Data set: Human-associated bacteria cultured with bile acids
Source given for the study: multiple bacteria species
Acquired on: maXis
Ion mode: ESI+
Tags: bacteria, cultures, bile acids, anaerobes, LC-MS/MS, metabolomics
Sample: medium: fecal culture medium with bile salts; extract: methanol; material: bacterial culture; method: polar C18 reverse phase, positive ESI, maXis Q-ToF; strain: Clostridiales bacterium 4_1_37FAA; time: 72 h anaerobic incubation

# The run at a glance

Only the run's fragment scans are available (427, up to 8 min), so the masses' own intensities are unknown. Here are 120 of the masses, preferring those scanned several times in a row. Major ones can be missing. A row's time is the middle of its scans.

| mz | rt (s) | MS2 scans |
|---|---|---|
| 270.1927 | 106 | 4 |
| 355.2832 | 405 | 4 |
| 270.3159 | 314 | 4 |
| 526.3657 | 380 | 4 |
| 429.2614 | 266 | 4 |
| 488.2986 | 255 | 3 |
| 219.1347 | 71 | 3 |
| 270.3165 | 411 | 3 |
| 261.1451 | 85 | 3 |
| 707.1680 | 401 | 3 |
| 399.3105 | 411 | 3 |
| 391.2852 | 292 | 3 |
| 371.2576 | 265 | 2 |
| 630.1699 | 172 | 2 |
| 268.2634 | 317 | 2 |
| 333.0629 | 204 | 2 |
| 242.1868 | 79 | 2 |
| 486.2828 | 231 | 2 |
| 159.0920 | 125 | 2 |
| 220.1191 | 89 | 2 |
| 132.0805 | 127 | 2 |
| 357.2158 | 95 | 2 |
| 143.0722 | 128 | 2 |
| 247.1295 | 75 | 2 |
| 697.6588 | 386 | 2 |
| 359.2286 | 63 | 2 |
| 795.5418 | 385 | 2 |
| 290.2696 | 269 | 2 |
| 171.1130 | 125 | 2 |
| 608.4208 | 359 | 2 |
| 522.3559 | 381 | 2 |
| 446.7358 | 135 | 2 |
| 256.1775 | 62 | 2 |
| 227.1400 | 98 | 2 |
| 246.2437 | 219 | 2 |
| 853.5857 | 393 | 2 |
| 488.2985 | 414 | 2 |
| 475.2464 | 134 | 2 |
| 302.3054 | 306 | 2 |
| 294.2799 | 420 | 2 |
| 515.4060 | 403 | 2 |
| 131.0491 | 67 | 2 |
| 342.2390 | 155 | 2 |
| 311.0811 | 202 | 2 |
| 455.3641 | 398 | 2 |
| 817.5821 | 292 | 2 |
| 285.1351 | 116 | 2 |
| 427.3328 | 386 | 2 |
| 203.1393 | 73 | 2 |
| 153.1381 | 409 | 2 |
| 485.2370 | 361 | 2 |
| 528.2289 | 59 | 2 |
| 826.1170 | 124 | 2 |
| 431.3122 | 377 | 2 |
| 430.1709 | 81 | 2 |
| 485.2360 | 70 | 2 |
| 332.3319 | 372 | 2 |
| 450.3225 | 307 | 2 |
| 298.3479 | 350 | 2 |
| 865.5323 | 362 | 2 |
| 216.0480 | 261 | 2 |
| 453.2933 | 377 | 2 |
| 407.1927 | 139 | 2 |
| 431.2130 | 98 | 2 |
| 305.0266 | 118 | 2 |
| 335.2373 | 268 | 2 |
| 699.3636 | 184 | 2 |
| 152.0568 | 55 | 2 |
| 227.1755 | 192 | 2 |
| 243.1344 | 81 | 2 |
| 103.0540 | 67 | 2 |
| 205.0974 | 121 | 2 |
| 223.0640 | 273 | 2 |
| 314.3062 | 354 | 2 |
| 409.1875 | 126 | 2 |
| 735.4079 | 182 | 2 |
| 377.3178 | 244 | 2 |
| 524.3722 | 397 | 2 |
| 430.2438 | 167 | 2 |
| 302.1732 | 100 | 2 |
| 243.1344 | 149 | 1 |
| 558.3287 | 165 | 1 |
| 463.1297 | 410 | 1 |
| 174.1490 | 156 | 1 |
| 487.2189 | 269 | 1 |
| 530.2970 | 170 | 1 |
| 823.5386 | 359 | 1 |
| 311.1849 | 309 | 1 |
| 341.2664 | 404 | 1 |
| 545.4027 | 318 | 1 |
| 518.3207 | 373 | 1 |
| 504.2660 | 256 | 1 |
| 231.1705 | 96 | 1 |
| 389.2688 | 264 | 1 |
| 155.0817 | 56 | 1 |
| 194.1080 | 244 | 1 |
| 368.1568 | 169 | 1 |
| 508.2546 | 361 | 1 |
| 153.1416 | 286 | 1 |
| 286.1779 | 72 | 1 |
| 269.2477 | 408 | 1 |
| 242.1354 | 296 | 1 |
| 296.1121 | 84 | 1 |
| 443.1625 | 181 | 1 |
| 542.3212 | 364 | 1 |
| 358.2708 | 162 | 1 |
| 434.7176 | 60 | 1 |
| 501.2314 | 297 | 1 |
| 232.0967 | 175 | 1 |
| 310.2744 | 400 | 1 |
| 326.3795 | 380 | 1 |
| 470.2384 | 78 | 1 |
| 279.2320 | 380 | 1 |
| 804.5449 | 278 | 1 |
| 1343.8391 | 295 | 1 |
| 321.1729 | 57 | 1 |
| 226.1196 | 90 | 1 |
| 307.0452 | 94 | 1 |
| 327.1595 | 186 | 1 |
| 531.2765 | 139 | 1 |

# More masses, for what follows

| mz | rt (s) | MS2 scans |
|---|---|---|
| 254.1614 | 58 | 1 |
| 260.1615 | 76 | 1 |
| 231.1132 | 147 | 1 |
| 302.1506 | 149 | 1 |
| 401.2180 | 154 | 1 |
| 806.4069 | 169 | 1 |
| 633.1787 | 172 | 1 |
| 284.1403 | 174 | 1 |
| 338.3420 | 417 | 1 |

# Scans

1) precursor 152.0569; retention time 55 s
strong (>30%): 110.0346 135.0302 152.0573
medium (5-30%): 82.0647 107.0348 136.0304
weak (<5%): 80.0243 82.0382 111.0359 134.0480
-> [M+H]+ of guanine (C5H5N5O); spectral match. c1nc2[nH]c(N)nc(=O)c2[nH]1 Could also be Isoguanine (Nc1nc(=O)[nH]c2nc[nH]c12).
Peaks: m/z 152.0573 precursor | m/z 135.0302 C5H3N4O+ (NH3 lost) | m/z 110.0346 C4H4N3O+ (CH2N2 lost)

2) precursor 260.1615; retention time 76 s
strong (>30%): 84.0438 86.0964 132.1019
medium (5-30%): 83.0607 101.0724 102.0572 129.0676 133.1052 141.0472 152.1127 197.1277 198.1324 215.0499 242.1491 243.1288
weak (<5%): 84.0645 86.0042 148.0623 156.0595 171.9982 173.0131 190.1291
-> Tentatively Gln-Leu, CC(C)CC(NC(=O)C(N)CCC(N)=O)C(=O)O or a related isomer (C11H21N3O4, [M+H]+). Likely class: Carboxylic acids and derivatives.
Peaks: m/z 242.1491 C11H20N3O3+ (H2O lost) | m/z 197.1277 C10H17N2O2+ (CH5NO2 lost) | m/z 132.1019 C6H14NO2+ | m/z 86.0964 C5H12N+ | m/z 84.0438 C4H6NO+ | m/z 83.0607 C4H7N2+

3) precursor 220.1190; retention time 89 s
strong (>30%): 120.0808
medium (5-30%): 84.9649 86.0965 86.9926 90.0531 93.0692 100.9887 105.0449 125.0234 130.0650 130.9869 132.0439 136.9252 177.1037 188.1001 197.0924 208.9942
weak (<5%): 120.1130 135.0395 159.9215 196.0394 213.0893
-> Tentatively pantothenic acid, CC(C)(CO)C(O)C(=O)NCCC(=O)O or a related isomer (C9H17NO5, [M+H]+). This scan alone may not settle the call.
Peaks: m/z 132.0439 C8H6NO+ | m/z 130.0650 C9H8N+ | m/z 125.0234 C6H5O3+ | m/z 120.0808 C8H10N+ | m/z 93.0692 C7H9+ | m/z 86.0965 C5H12N+
Possible structures for C9H17NO5 [M+H]+ (probability): pantothenic acid, CC(C)(CO)C(O)C(=O)NCCC(=O)O (35%) | something else (65%)

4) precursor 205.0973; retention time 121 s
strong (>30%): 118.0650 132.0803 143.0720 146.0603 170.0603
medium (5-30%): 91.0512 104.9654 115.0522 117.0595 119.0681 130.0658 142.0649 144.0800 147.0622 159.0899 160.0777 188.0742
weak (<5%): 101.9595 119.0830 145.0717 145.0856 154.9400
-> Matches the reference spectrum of Tryptophan. Formula C11H12N2O2, ion [M+H]+, structure c12ccccc1[nH]cc2CC(N)C(=O)O. Stereochemistry is not determined. Class: Organoheterocyclic compounds > Indoles and derivatives.
Peaks: m/z 170.0603 C11H8NO+ (H2O + NH3 lost) | m/z 146.0603 C9H8NO+ (C2H5NO lost) | m/z 144.0800 C10H10N+ (CH3NO2 lost) | m/z 143.0720 C10H9N+• | m/z 142.0649 C10H8N+ (CH5NO2 lost) | m/z 132.0803 C9H10N+ (C2H3NO2 lost) | m/z 130.0658 C9H8N+ indolylmethyl (quinolinium) | m/z 118.0650 C8H8N+ (C3H5NO2 lost) | m/z 91.0512 C2H7N2O2+

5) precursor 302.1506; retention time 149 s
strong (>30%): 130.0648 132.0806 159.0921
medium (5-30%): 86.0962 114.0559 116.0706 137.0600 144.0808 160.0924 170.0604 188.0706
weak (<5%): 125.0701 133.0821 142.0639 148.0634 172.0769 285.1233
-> Likely trp-pro, NC(Cc1c[nH]c2ccccc12)C(=O)N1CCCC1C(=O)O or a close isomer (C16H19N3O3, [M+H]+). Likely class: Carboxylic acids and derivatives.
Peaks: m/z 285.1233 C16H17N2O3+ (NH3 lost) | m/z 188.0706 C11H10NO2+ | m/z 170.0604 C11H8NO+ | m/z 159.0921 C10H11N2+ | m/z 144.0808 C10H10N+ | m/z 137.0600 C8H9O2+ | m/z 132.0806 C9H10N+ | m/z 130.0648 C9H8N+ | m/z 116.0706 C5H10NO2+ | m/z 114.0559 C5H8NO2+ | m/z 86.0962 C5H12N+

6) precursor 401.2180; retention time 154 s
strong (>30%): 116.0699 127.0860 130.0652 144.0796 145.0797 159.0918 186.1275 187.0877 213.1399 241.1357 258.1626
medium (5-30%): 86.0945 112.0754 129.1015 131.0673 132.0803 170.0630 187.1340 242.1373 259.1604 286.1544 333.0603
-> Likely CC(C)C(NC(=O)C(N)Cc1c[nH]c2ccccc12)C(=O)N1CCCC1C(=O)O or a close isomer (C21H28N4O4, [M+H]+).
Peaks: m/z 286.1544 C16H20N3O2+ | m/z 186.1275 C13H16N+ | m/z 159.0918 C10H11N2+ | m/z 132.0803 C9H10N+ | m/z 130.0652 C9H8N+ | m/z 129.1015 C6H13N2O+ | m/z 127.0860 C6H11N2O+ | m/z 116.0699 C5H10NO2+ | m/z 112.0754 C6H10NO+

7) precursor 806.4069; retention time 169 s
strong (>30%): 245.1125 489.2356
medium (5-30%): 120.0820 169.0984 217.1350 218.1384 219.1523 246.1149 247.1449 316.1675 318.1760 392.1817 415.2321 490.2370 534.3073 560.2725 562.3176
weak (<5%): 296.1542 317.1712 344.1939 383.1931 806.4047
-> Tentatively CC(NC(=O)C(NC(=O)C(N)Cc1ccccc1)C(C)C)C(=O)N1CCCC1C(=O)NC(Cc1ccccc1)C(=O)N1CCCC1C(=O)NC(CCC(=O)O)C(=O)O or a related isomer (C41H55N7O10, [M+H]+). Likely class: Carboxylic acids and derivatives.
Peaks: m/z 806.4047 precursor | m/z 560.2725 C27H38N5O8+ | m/z 415.2321 C21H35O8+ | m/z 383.1931 C17H27N4O6+ | m/z 318.1760 C12H24N5O5+ | m/z 247.1449 C14H19N2O2+ | m/z 245.1125 C10H17N2O5+ | m/z 218.1384 C10H20NO4+

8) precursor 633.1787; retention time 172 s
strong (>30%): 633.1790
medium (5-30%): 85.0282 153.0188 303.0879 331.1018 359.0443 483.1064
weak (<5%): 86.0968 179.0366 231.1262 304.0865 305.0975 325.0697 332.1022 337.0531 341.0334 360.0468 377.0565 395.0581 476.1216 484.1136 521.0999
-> Likely Hesperidin, COc1ccc(C2CC(=O)c3c(O)cc(OC4OC(COC5OC(C)C(O)C(O)C5O)C(O)C(O)C4O)cc3O2)cc1O or a close isomer (C28H34O15, [M+Na]+). Likely class: Flavonoids.
Peaks: m/z 633.1790 precursor | m/z 395.0581 C15H16NaO11+ | m/z 377.0565 C10H17O15+ | m/z 341.0334 C8H14NaO13+ | m/z 337.0531 C13H14NaO9+ | m/z 331.1018 C14H19O9+ | m/z 325.0697 C18H13O6+ | m/z 153.0188 C7H5O4+ | m/z 85.0282 C4H5O2+
Possible structures for C28H34O15 [M+Na]+ (probability): Hesperidin, COc1ccc(C2CC(=O)c3c(O)cc(OC4OC(COC5OC(C)C(O)C(O)C5O)C(O)C(O)C4O)cc3O2)cc1O (29%) | Neohesperidin, COc1ccc(C2CC(=O)c3c(O)cc(OC4OC(CO)C(O)C(O)C4OC4OC(C)C(O)C(O)C4O)cc3O2)cc1O (10%) | COc1cc(C2CC(=O)c3c(O)cc(OC4OC(CO)C(O)C(O)C4OC4OC(C)C(O)C(O)C4O)cc3O2)ccc1O (4%) | something else (57%)

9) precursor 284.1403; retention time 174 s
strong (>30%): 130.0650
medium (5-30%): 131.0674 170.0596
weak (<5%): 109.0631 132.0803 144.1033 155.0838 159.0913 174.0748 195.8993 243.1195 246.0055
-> [M+H]+ of C16H17N3O2: cyclo(L-Trp-L-Pro), O=C1NC(Cc2c[nH]c3ccccc23)C(=O)N2CCCC12, or an isomer much like it.
Peaks: m/z 170.0596 C11H8NO+ | m/z 130.0650 C9H8N+

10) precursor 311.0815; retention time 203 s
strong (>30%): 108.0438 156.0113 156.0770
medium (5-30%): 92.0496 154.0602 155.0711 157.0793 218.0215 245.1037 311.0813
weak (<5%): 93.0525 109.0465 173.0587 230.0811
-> Neutral formula C12H14N4O4S ([M+H]+); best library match Sulfadimethoxine, SMILES N(c1cc(OC)nc(OC)n1)S(=O)(=O)c1ccc(N)cc1. Could also be Sulfadoxine (COc1ncnc(NS(=O)(=O)c2ccc(N)cc2)c1OC).
Peaks: m/z 311.0813 precursor | m/z 245.1037 C12H13N4O2+ (H2O2S lost) | m/z 156.0770 C6H10N3O2+ | m/z 156.0113 C6H6NO2S+ | m/z 155.0711 C8H11O3+ | m/z 154.0602 C6H8N3O2+ | m/z 108.0438 C6H6NO+ | m/z 92.0496 C6H6N+

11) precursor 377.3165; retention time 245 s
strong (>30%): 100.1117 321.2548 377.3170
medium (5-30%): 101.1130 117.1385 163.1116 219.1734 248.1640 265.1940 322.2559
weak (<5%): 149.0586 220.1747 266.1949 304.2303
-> [M+H]+ of C23H40N2O2, probably CC(C)(C)c1cc(CCC(=O)NCCCCCCN)cc(C(C)(C)C)c1O. Likely class: Benzene and substituted derivatives.
Peaks: m/z 377.3170 precursor | m/z 321.2548 C19H33N2O2+ (C4H8 lost) | m/z 248.1640 C15H22NO2+ | m/z 219.1734 C15H23O+ | m/z 163.1116 C11H15O+ | m/z 117.1385 C6H17N2+ | m/z 100.1117 C6H14N+
Possible structures for C23H40N2O2 [M+H]+ (probability): CC(C)(C)c1cc(CCC(=O)NCCCCCCN)cc(C(C)(C)C)c1O (78%) | something else (22%)

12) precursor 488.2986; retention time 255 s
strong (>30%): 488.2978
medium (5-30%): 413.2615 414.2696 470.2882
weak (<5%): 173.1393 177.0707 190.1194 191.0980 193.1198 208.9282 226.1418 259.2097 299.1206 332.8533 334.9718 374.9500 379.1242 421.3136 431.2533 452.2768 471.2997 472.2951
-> Tentatively glycocholic acid, CC(CCC(=O)NCC(=O)O)C1CCC2C3C(O)CC4CC(O)CCC4(C)C3CC(O)C12C or a related isomer (C26H43NO6, [M+Na]+).

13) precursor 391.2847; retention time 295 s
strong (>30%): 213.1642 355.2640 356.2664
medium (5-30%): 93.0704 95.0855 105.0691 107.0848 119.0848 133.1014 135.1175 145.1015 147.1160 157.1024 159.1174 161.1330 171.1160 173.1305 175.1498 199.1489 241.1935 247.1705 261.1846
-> cholic acid, C24H40O5, [M+H-H2O]+, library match (level 2). SMILES CC(CCC(=O)O)C1CCC2C3C(O)CC4CC(O)CCC4(C)C3CC(O)C12C Alternative with the same formula: Cygnocholic acid (CC(CCC(=O)O)C1CC(O)C2C3C(O)CC4CC(O)CCC4(C)C3CCC12C).
Peaks: m/z 355.2640 C24H35O2+ (2 H2O lost) | m/z 261.1846 C17H25O2+ | m/z 213.1642 C16H21+ | m/z 199.1489 C15H19+ | m/z 171.1160 C13H15+ | m/z 161.1330 C12H17+ | m/z 159.1174 C12H15+ | m/z 147.1160 C11H15+ | m/z 145.1015 C11H13+ | m/z 135.1175 C10H15+ | m/z 133.1014 C10H13+ | m/z 119.0848 C9H11+ | m/z 107.0848 C8H11+ | m/z 105.0691 C8H9+ | m/z 95.0855 C7H11+

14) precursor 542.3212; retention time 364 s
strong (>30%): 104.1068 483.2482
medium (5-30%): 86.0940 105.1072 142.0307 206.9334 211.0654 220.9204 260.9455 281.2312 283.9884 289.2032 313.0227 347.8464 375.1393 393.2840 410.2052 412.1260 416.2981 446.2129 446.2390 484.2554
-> A weak lead: LPC 18:2, C26H50NO7P, [M+Na]+.
Peaks: m/z 483.2482 C23H41NaO7P+ (C3H9N lost) | m/z 410.2052 C19H34NNaO5P+ | m/z 104.1068 C5H14NO+

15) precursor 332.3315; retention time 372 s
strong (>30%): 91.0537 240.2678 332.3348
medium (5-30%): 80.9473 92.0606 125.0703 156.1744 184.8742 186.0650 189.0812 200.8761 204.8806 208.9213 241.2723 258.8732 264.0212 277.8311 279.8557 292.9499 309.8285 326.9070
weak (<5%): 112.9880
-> [M]+ of C23H42N: Benzyl-dimethyl-tetradecylammonium, CCCCCCCCCCCCCC[N+](C)(C)Cc1ccccc1, or an isomer much like it. Likely class: Benzene and substituted derivatives. This scan alone may not settle the call.
Peaks: m/z 332.3348 precursor | m/z 240.2678 C16H34N+ (C7H8 lost) | m/z 156.1744 C10H22N+ | m/z 91.0537 C7H7+
Possible structures (probability): Benzyl-dimethyl-tetradecylammonium, CCCCCCCCCCCCCC[N+](C)(C)Cc1ccccc1 as [M]+ (38%) | Piptamine(antibiotic), CCCCCCCCCCCCCCCN(C)Cc1ccccc1 as [M+H]+ (4%) | N-benzylhexadecan-1-amine, CCCCCCCCCCCCCCCCNCc1ccccc1 as [M+H]+ (3%) | something else (55%)

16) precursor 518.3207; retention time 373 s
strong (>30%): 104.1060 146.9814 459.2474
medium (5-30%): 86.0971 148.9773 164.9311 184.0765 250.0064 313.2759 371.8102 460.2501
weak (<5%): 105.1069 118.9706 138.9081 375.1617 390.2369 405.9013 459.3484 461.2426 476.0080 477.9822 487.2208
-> Likely the lipid LPC 16:0 (C24H50NO7P, [M+Na]+). This scan alone may not settle the call.
Peaks: m/z 459.2474 C21H41NaO7P+ (C3H9N lost) | m/z 390.2369 C17H38NNaO5P+ | m/z 313.2759 C22H35N+• | m/z 184.0765 C12H10NO+ | m/z 146.9814 C2H5NaO4P+ | m/z 104.1060 C5H14NO+ | m/z 86.0971 C5H12N+

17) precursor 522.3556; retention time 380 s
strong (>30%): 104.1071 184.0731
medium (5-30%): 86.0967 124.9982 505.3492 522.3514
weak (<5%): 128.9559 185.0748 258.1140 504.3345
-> Fragments are those of a lysophosphatidylcholine. Mass fits LPC 18:1, C26H52NO7P, as [M+H]+.
Peaks: m/z 522.3514 precursor | m/z 184.0731 C5H15NO4P+ | m/z 104.1071 C5H14NO+ | m/z 86.0967 C5H12N+

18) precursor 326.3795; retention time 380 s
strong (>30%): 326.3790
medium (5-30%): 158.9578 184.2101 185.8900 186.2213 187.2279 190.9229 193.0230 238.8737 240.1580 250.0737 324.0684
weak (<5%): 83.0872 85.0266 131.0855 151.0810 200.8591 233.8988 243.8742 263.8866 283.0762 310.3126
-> Tentatively Didecyl-dimethylammonium, CCCCCCCCCC[N+](C)(C)CCCCCCCCCC or a related isomer (C22H48N, [M]+).

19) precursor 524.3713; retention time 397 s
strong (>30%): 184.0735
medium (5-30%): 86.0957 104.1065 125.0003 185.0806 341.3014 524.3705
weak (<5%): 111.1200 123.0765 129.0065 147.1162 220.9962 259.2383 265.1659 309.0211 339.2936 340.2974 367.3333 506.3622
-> Level 3: LPC 18:0 | C26H54NO7P | [M+H]+.
Peaks: m/z 524.3705 precursor | m/z 506.3622 C26H53NO6P+ (H2O lost) | m/z 185.0806 C9H13O4+ | m/z 184.0735 C5H15NO4P+ | m/z 125.0003 C2H6O4P+ | m/z 104.1065 C5H14NO+ | m/z 86.0957 C5H12N+

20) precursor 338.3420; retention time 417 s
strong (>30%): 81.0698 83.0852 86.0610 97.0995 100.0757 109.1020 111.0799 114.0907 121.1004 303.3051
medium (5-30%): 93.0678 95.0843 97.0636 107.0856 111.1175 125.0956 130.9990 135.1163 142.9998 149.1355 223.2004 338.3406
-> A weak lead: FA 22:1 amide, C22H43NO, [M+H]+.
Peaks: m/z 338.3406 precursor | m/z 303.3051 C22H39+ (H2O + NH3 lost) | m/z 135.1163 C10H15+ | m/z 125.0956 C8H13O+ | m/z 121.1004 C9H13+ | m/z 114.0907 C6H12NO+ | m/z 111.1175 C8H15+ | m/z 111.0799 C7H11O+ | m/z 109.1020 C8H13+ | m/z 107.0856 C8H11+ | m/z 100.0757 C5H10NO+ | m/z 86.0610 C4H8NO+ | m/z 83.0852 C6H11+ | m/z 81.0698 C6H9+

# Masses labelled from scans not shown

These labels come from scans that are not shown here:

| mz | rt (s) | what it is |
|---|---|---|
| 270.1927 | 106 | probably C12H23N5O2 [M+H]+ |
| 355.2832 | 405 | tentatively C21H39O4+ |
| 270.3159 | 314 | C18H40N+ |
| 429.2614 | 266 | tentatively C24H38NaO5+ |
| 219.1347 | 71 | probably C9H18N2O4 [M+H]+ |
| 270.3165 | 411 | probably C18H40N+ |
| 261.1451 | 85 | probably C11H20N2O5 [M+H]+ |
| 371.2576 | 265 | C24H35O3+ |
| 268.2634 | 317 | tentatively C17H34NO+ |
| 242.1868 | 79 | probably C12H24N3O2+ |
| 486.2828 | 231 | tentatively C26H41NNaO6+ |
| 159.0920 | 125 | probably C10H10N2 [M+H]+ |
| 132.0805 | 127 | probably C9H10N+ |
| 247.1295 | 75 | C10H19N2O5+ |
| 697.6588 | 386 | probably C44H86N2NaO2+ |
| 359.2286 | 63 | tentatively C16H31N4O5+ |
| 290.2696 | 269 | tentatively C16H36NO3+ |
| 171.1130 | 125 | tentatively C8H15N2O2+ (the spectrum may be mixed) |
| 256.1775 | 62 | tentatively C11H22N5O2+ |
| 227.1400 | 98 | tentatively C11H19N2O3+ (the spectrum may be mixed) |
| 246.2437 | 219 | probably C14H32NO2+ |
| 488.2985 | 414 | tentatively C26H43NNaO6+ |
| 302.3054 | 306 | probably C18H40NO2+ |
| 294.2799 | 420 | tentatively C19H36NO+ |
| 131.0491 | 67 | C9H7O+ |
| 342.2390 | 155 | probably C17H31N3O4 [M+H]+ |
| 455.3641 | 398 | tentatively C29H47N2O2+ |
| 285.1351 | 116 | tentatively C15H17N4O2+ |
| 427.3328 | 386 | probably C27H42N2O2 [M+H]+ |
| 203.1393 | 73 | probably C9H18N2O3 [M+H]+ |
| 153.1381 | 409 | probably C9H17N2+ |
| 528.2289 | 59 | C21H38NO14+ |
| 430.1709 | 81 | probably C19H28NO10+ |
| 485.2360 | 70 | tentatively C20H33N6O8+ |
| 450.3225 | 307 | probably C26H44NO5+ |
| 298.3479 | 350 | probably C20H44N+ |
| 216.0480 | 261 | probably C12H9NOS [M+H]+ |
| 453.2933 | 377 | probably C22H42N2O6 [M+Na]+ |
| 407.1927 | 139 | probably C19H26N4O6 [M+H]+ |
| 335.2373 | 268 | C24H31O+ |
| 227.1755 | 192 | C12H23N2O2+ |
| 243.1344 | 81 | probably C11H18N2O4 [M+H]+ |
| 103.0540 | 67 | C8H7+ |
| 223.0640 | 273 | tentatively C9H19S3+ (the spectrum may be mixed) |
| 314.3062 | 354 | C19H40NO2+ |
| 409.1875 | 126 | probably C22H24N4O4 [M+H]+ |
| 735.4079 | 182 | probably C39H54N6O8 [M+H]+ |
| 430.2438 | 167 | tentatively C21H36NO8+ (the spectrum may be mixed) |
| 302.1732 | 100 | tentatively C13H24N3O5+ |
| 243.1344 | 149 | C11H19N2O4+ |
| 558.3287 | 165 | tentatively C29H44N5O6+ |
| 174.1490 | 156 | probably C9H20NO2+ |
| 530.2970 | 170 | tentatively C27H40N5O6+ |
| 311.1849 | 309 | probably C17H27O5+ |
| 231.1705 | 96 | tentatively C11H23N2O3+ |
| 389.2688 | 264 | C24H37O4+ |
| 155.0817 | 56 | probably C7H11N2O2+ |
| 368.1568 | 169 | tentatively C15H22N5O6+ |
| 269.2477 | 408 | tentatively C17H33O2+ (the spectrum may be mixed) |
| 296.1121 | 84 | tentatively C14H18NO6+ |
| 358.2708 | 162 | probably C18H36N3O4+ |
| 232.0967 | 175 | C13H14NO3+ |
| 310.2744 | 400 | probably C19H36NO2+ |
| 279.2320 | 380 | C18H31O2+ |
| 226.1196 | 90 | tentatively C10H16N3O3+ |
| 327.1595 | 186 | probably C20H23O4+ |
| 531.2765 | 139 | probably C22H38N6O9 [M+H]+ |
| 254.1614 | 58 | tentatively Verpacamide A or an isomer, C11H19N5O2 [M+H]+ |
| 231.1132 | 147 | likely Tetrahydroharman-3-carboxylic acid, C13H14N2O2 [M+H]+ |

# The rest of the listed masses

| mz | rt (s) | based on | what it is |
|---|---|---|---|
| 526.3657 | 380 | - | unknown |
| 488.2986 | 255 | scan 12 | tentatively glycocholic acid or an isomer, C26H43NO6 [M+Na]+ |
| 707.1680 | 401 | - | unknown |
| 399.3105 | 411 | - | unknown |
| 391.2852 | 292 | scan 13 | putatively cholic acid or an isomer, C24H40O5 [M+H-H2O]+ |
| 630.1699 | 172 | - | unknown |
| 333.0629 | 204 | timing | probably [M+Na]+ of the molecule that gives 311.0811 (putatively Sulfadimethoxine or an isomer), often an added standard |
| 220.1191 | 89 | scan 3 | tentatively pantothenic acid or an isomer, C9H17NO5 [M+H]+ |
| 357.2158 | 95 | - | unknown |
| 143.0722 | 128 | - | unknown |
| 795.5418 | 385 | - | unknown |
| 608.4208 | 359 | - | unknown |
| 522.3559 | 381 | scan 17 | LPC 18:1, C26H52NO7P [M+H]+ |
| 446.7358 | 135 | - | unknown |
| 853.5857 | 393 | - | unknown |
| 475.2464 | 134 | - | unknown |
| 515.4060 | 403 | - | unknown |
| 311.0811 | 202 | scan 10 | putatively Sulfadimethoxine or an isomer, C12H14N4O4S [M+H]+, often an added standard |
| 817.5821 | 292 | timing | probably [2M+H]+ of the molecule that gives 391.2852 (putatively cholic acid or an isomer) |
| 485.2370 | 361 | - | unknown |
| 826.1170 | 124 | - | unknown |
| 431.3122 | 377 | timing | probably [M+H]+ of the molecule that gives 453.2933 (C22H42N2O6) |
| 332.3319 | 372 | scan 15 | likely Benzyl-dimethyl-tetradecylammonium or an isomer, C23H42N [M]+, usually a lab contaminant |
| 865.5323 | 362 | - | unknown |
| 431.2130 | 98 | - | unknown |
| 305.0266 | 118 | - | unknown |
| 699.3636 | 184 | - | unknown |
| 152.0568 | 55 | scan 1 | putatively guanine or an isomer, C5H5N5O [M+H]+ |
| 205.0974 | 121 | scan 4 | putatively Tryptophan, C11H12N2O2 [M+H]+ |
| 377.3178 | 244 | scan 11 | likely CC(C)(C)c1cc(CCC(=O)NCCCCCCN)cc(C(C)(C)C)c1O, C23H40N2O2 [M+H]+, usually a lab contaminant |
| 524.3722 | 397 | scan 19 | LPC 18:0, C26H54NO7P [M+H]+ |
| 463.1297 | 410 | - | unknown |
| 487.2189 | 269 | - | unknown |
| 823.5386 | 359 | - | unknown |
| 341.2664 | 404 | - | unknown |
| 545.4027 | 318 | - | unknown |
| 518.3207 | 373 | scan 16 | likely LPC 16:0, C24H50NO7P [M+Na]+ |
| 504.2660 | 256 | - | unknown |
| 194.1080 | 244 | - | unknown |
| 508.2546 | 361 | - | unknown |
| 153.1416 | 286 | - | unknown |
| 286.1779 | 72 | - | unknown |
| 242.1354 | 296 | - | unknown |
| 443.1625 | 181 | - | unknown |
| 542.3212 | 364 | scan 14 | tentatively LPC 18:2, C26H50NO7P [M+Na]+ |
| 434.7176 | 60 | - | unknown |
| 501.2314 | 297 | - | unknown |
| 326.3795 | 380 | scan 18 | tentatively Didecyl-dimethylammonium or an isomer, C22H48N [M]+, usually a lab contaminant |
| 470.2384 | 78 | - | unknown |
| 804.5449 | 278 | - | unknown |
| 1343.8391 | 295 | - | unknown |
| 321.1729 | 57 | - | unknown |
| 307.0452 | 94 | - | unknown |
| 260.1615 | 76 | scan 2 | tentatively Gln-Leu or an isomer, C11H21N3O4 [M+H]+ |
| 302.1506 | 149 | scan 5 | likely trp-pro or an isomer, C16H19N3O3 [M+H]+ |
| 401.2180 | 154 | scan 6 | likely CC(C)C(NC(=O)C(N)Cc1c[nH]c2ccccc12)C(=O)N1CCCC1C(=O)O or an isomer, C21H28N4O4 [M+H]+ |
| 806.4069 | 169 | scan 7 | tentatively CC(NC(=O)C(NC(=O)C(N)Cc1ccccc1)C(C)C)C(=O)N1CCCC1C(=O)NC(Cc1ccccc1)C(=O)N1CCCC1C(=O)NC(CCC(=O)O)C(=O)O or an isomer, C41H55N7O10 [M+H]+ |
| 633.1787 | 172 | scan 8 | likely Hesperidin or an isomer, C28H34O15 [M+Na]+ |
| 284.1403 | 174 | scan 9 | cyclo(L-Trp-L-Pro) or an isomer, C16H17N3O2 [M+H]+ |
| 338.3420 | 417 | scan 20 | tentatively FA 22:1 amide, C22H43NO [M+H]+, usually a lab contaminant |

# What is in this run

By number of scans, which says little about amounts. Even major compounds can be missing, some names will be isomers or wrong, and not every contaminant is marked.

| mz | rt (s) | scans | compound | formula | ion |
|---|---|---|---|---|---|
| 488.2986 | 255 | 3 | tentatively glycocholic acid or an isomer | C26H43NO6 | [M+Na]+ |
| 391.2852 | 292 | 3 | putatively cholic acid or an isomer | C24H40O5 | [M+H-H2O]+ |
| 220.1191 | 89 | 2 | tentatively pantothenic acid or an isomer | C9H17NO5 | [M+H]+ |
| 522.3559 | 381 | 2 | LPC 18:1 | C26H52NO7P | [M+H]+ |
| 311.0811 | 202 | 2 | putatively Sulfadimethoxine or an isomer, often an added standard | C12H14N4O4S | [M+H]+ |
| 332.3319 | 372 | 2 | likely Benzyl-dimethyl-tetradecylammonium or an isomer, usually a lab contaminant | C23H42N | [M]+ |
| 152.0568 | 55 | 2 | putatively guanine or an isomer | C5H5N5O | [M+H]+ |
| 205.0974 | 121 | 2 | putatively Tryptophan | C11H12N2O2 | [M+H]+ |
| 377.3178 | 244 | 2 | likely CC(C)(C)c1cc(CCC(=O)NCCCCCCN)cc(C(C)(C)C)c1O, usually a lab contaminant | C23H40N2O2 | [M+H]+ |
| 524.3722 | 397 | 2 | LPC 18:0 | C26H54NO7P | [M+H]+ |
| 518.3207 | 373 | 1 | likely LPC 16:0 | C24H50NO7P | [M+Na]+ |
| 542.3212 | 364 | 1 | tentatively LPC 18:2 | C26H50NO7P | [M+Na]+ |
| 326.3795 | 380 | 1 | tentatively Didecyl-dimethylammonium or an isomer, usually a lab contaminant | C22H48N | [M]+ |
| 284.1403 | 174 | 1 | cyclo(L-Trp-L-Pro) or an isomer | C16H17N3O2 | [M+H]+ |
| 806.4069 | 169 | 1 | tentatively CC(NC(=O)C(NC(=O)C(N)Cc1ccccc1)C(C)C)C(=O)N1CCCC1C(=O)NC(Cc1ccccc1)C(=O)N1CCCC1C(=O)NC(CCC(=O)O)C(=O)O or an isomer | C41H55N7O10 | [M+H]+ |
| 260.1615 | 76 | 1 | tentatively Gln-Leu or an isomer | C11H21N3O4 | [M+H]+ |
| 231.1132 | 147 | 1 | likely Tetrahydroharman-3-carboxylic acid | C13H14N2O2 | [M+H]+ |
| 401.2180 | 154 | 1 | likely CC(C)C(NC(=O)C(N)Cc1c[nH]c2ccccc12)C(=O)N1CCCC1C(=O)O or an isomer | C21H28N4O4 | [M+H]+ |
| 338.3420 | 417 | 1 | tentatively FA 22:1 amide, usually a lab contaminant | C22H43NO | [M+H]+ |
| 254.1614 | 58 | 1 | tentatively Verpacamide A or an isomer | C11H19N5O2 | [M+H]+ |
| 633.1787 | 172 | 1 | likely Hesperidin or an isomer | C28H34O15 | [M+Na]+ |
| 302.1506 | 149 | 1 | likely trp-pro or an isomer | C16H19N3O3 | [M+H]+ |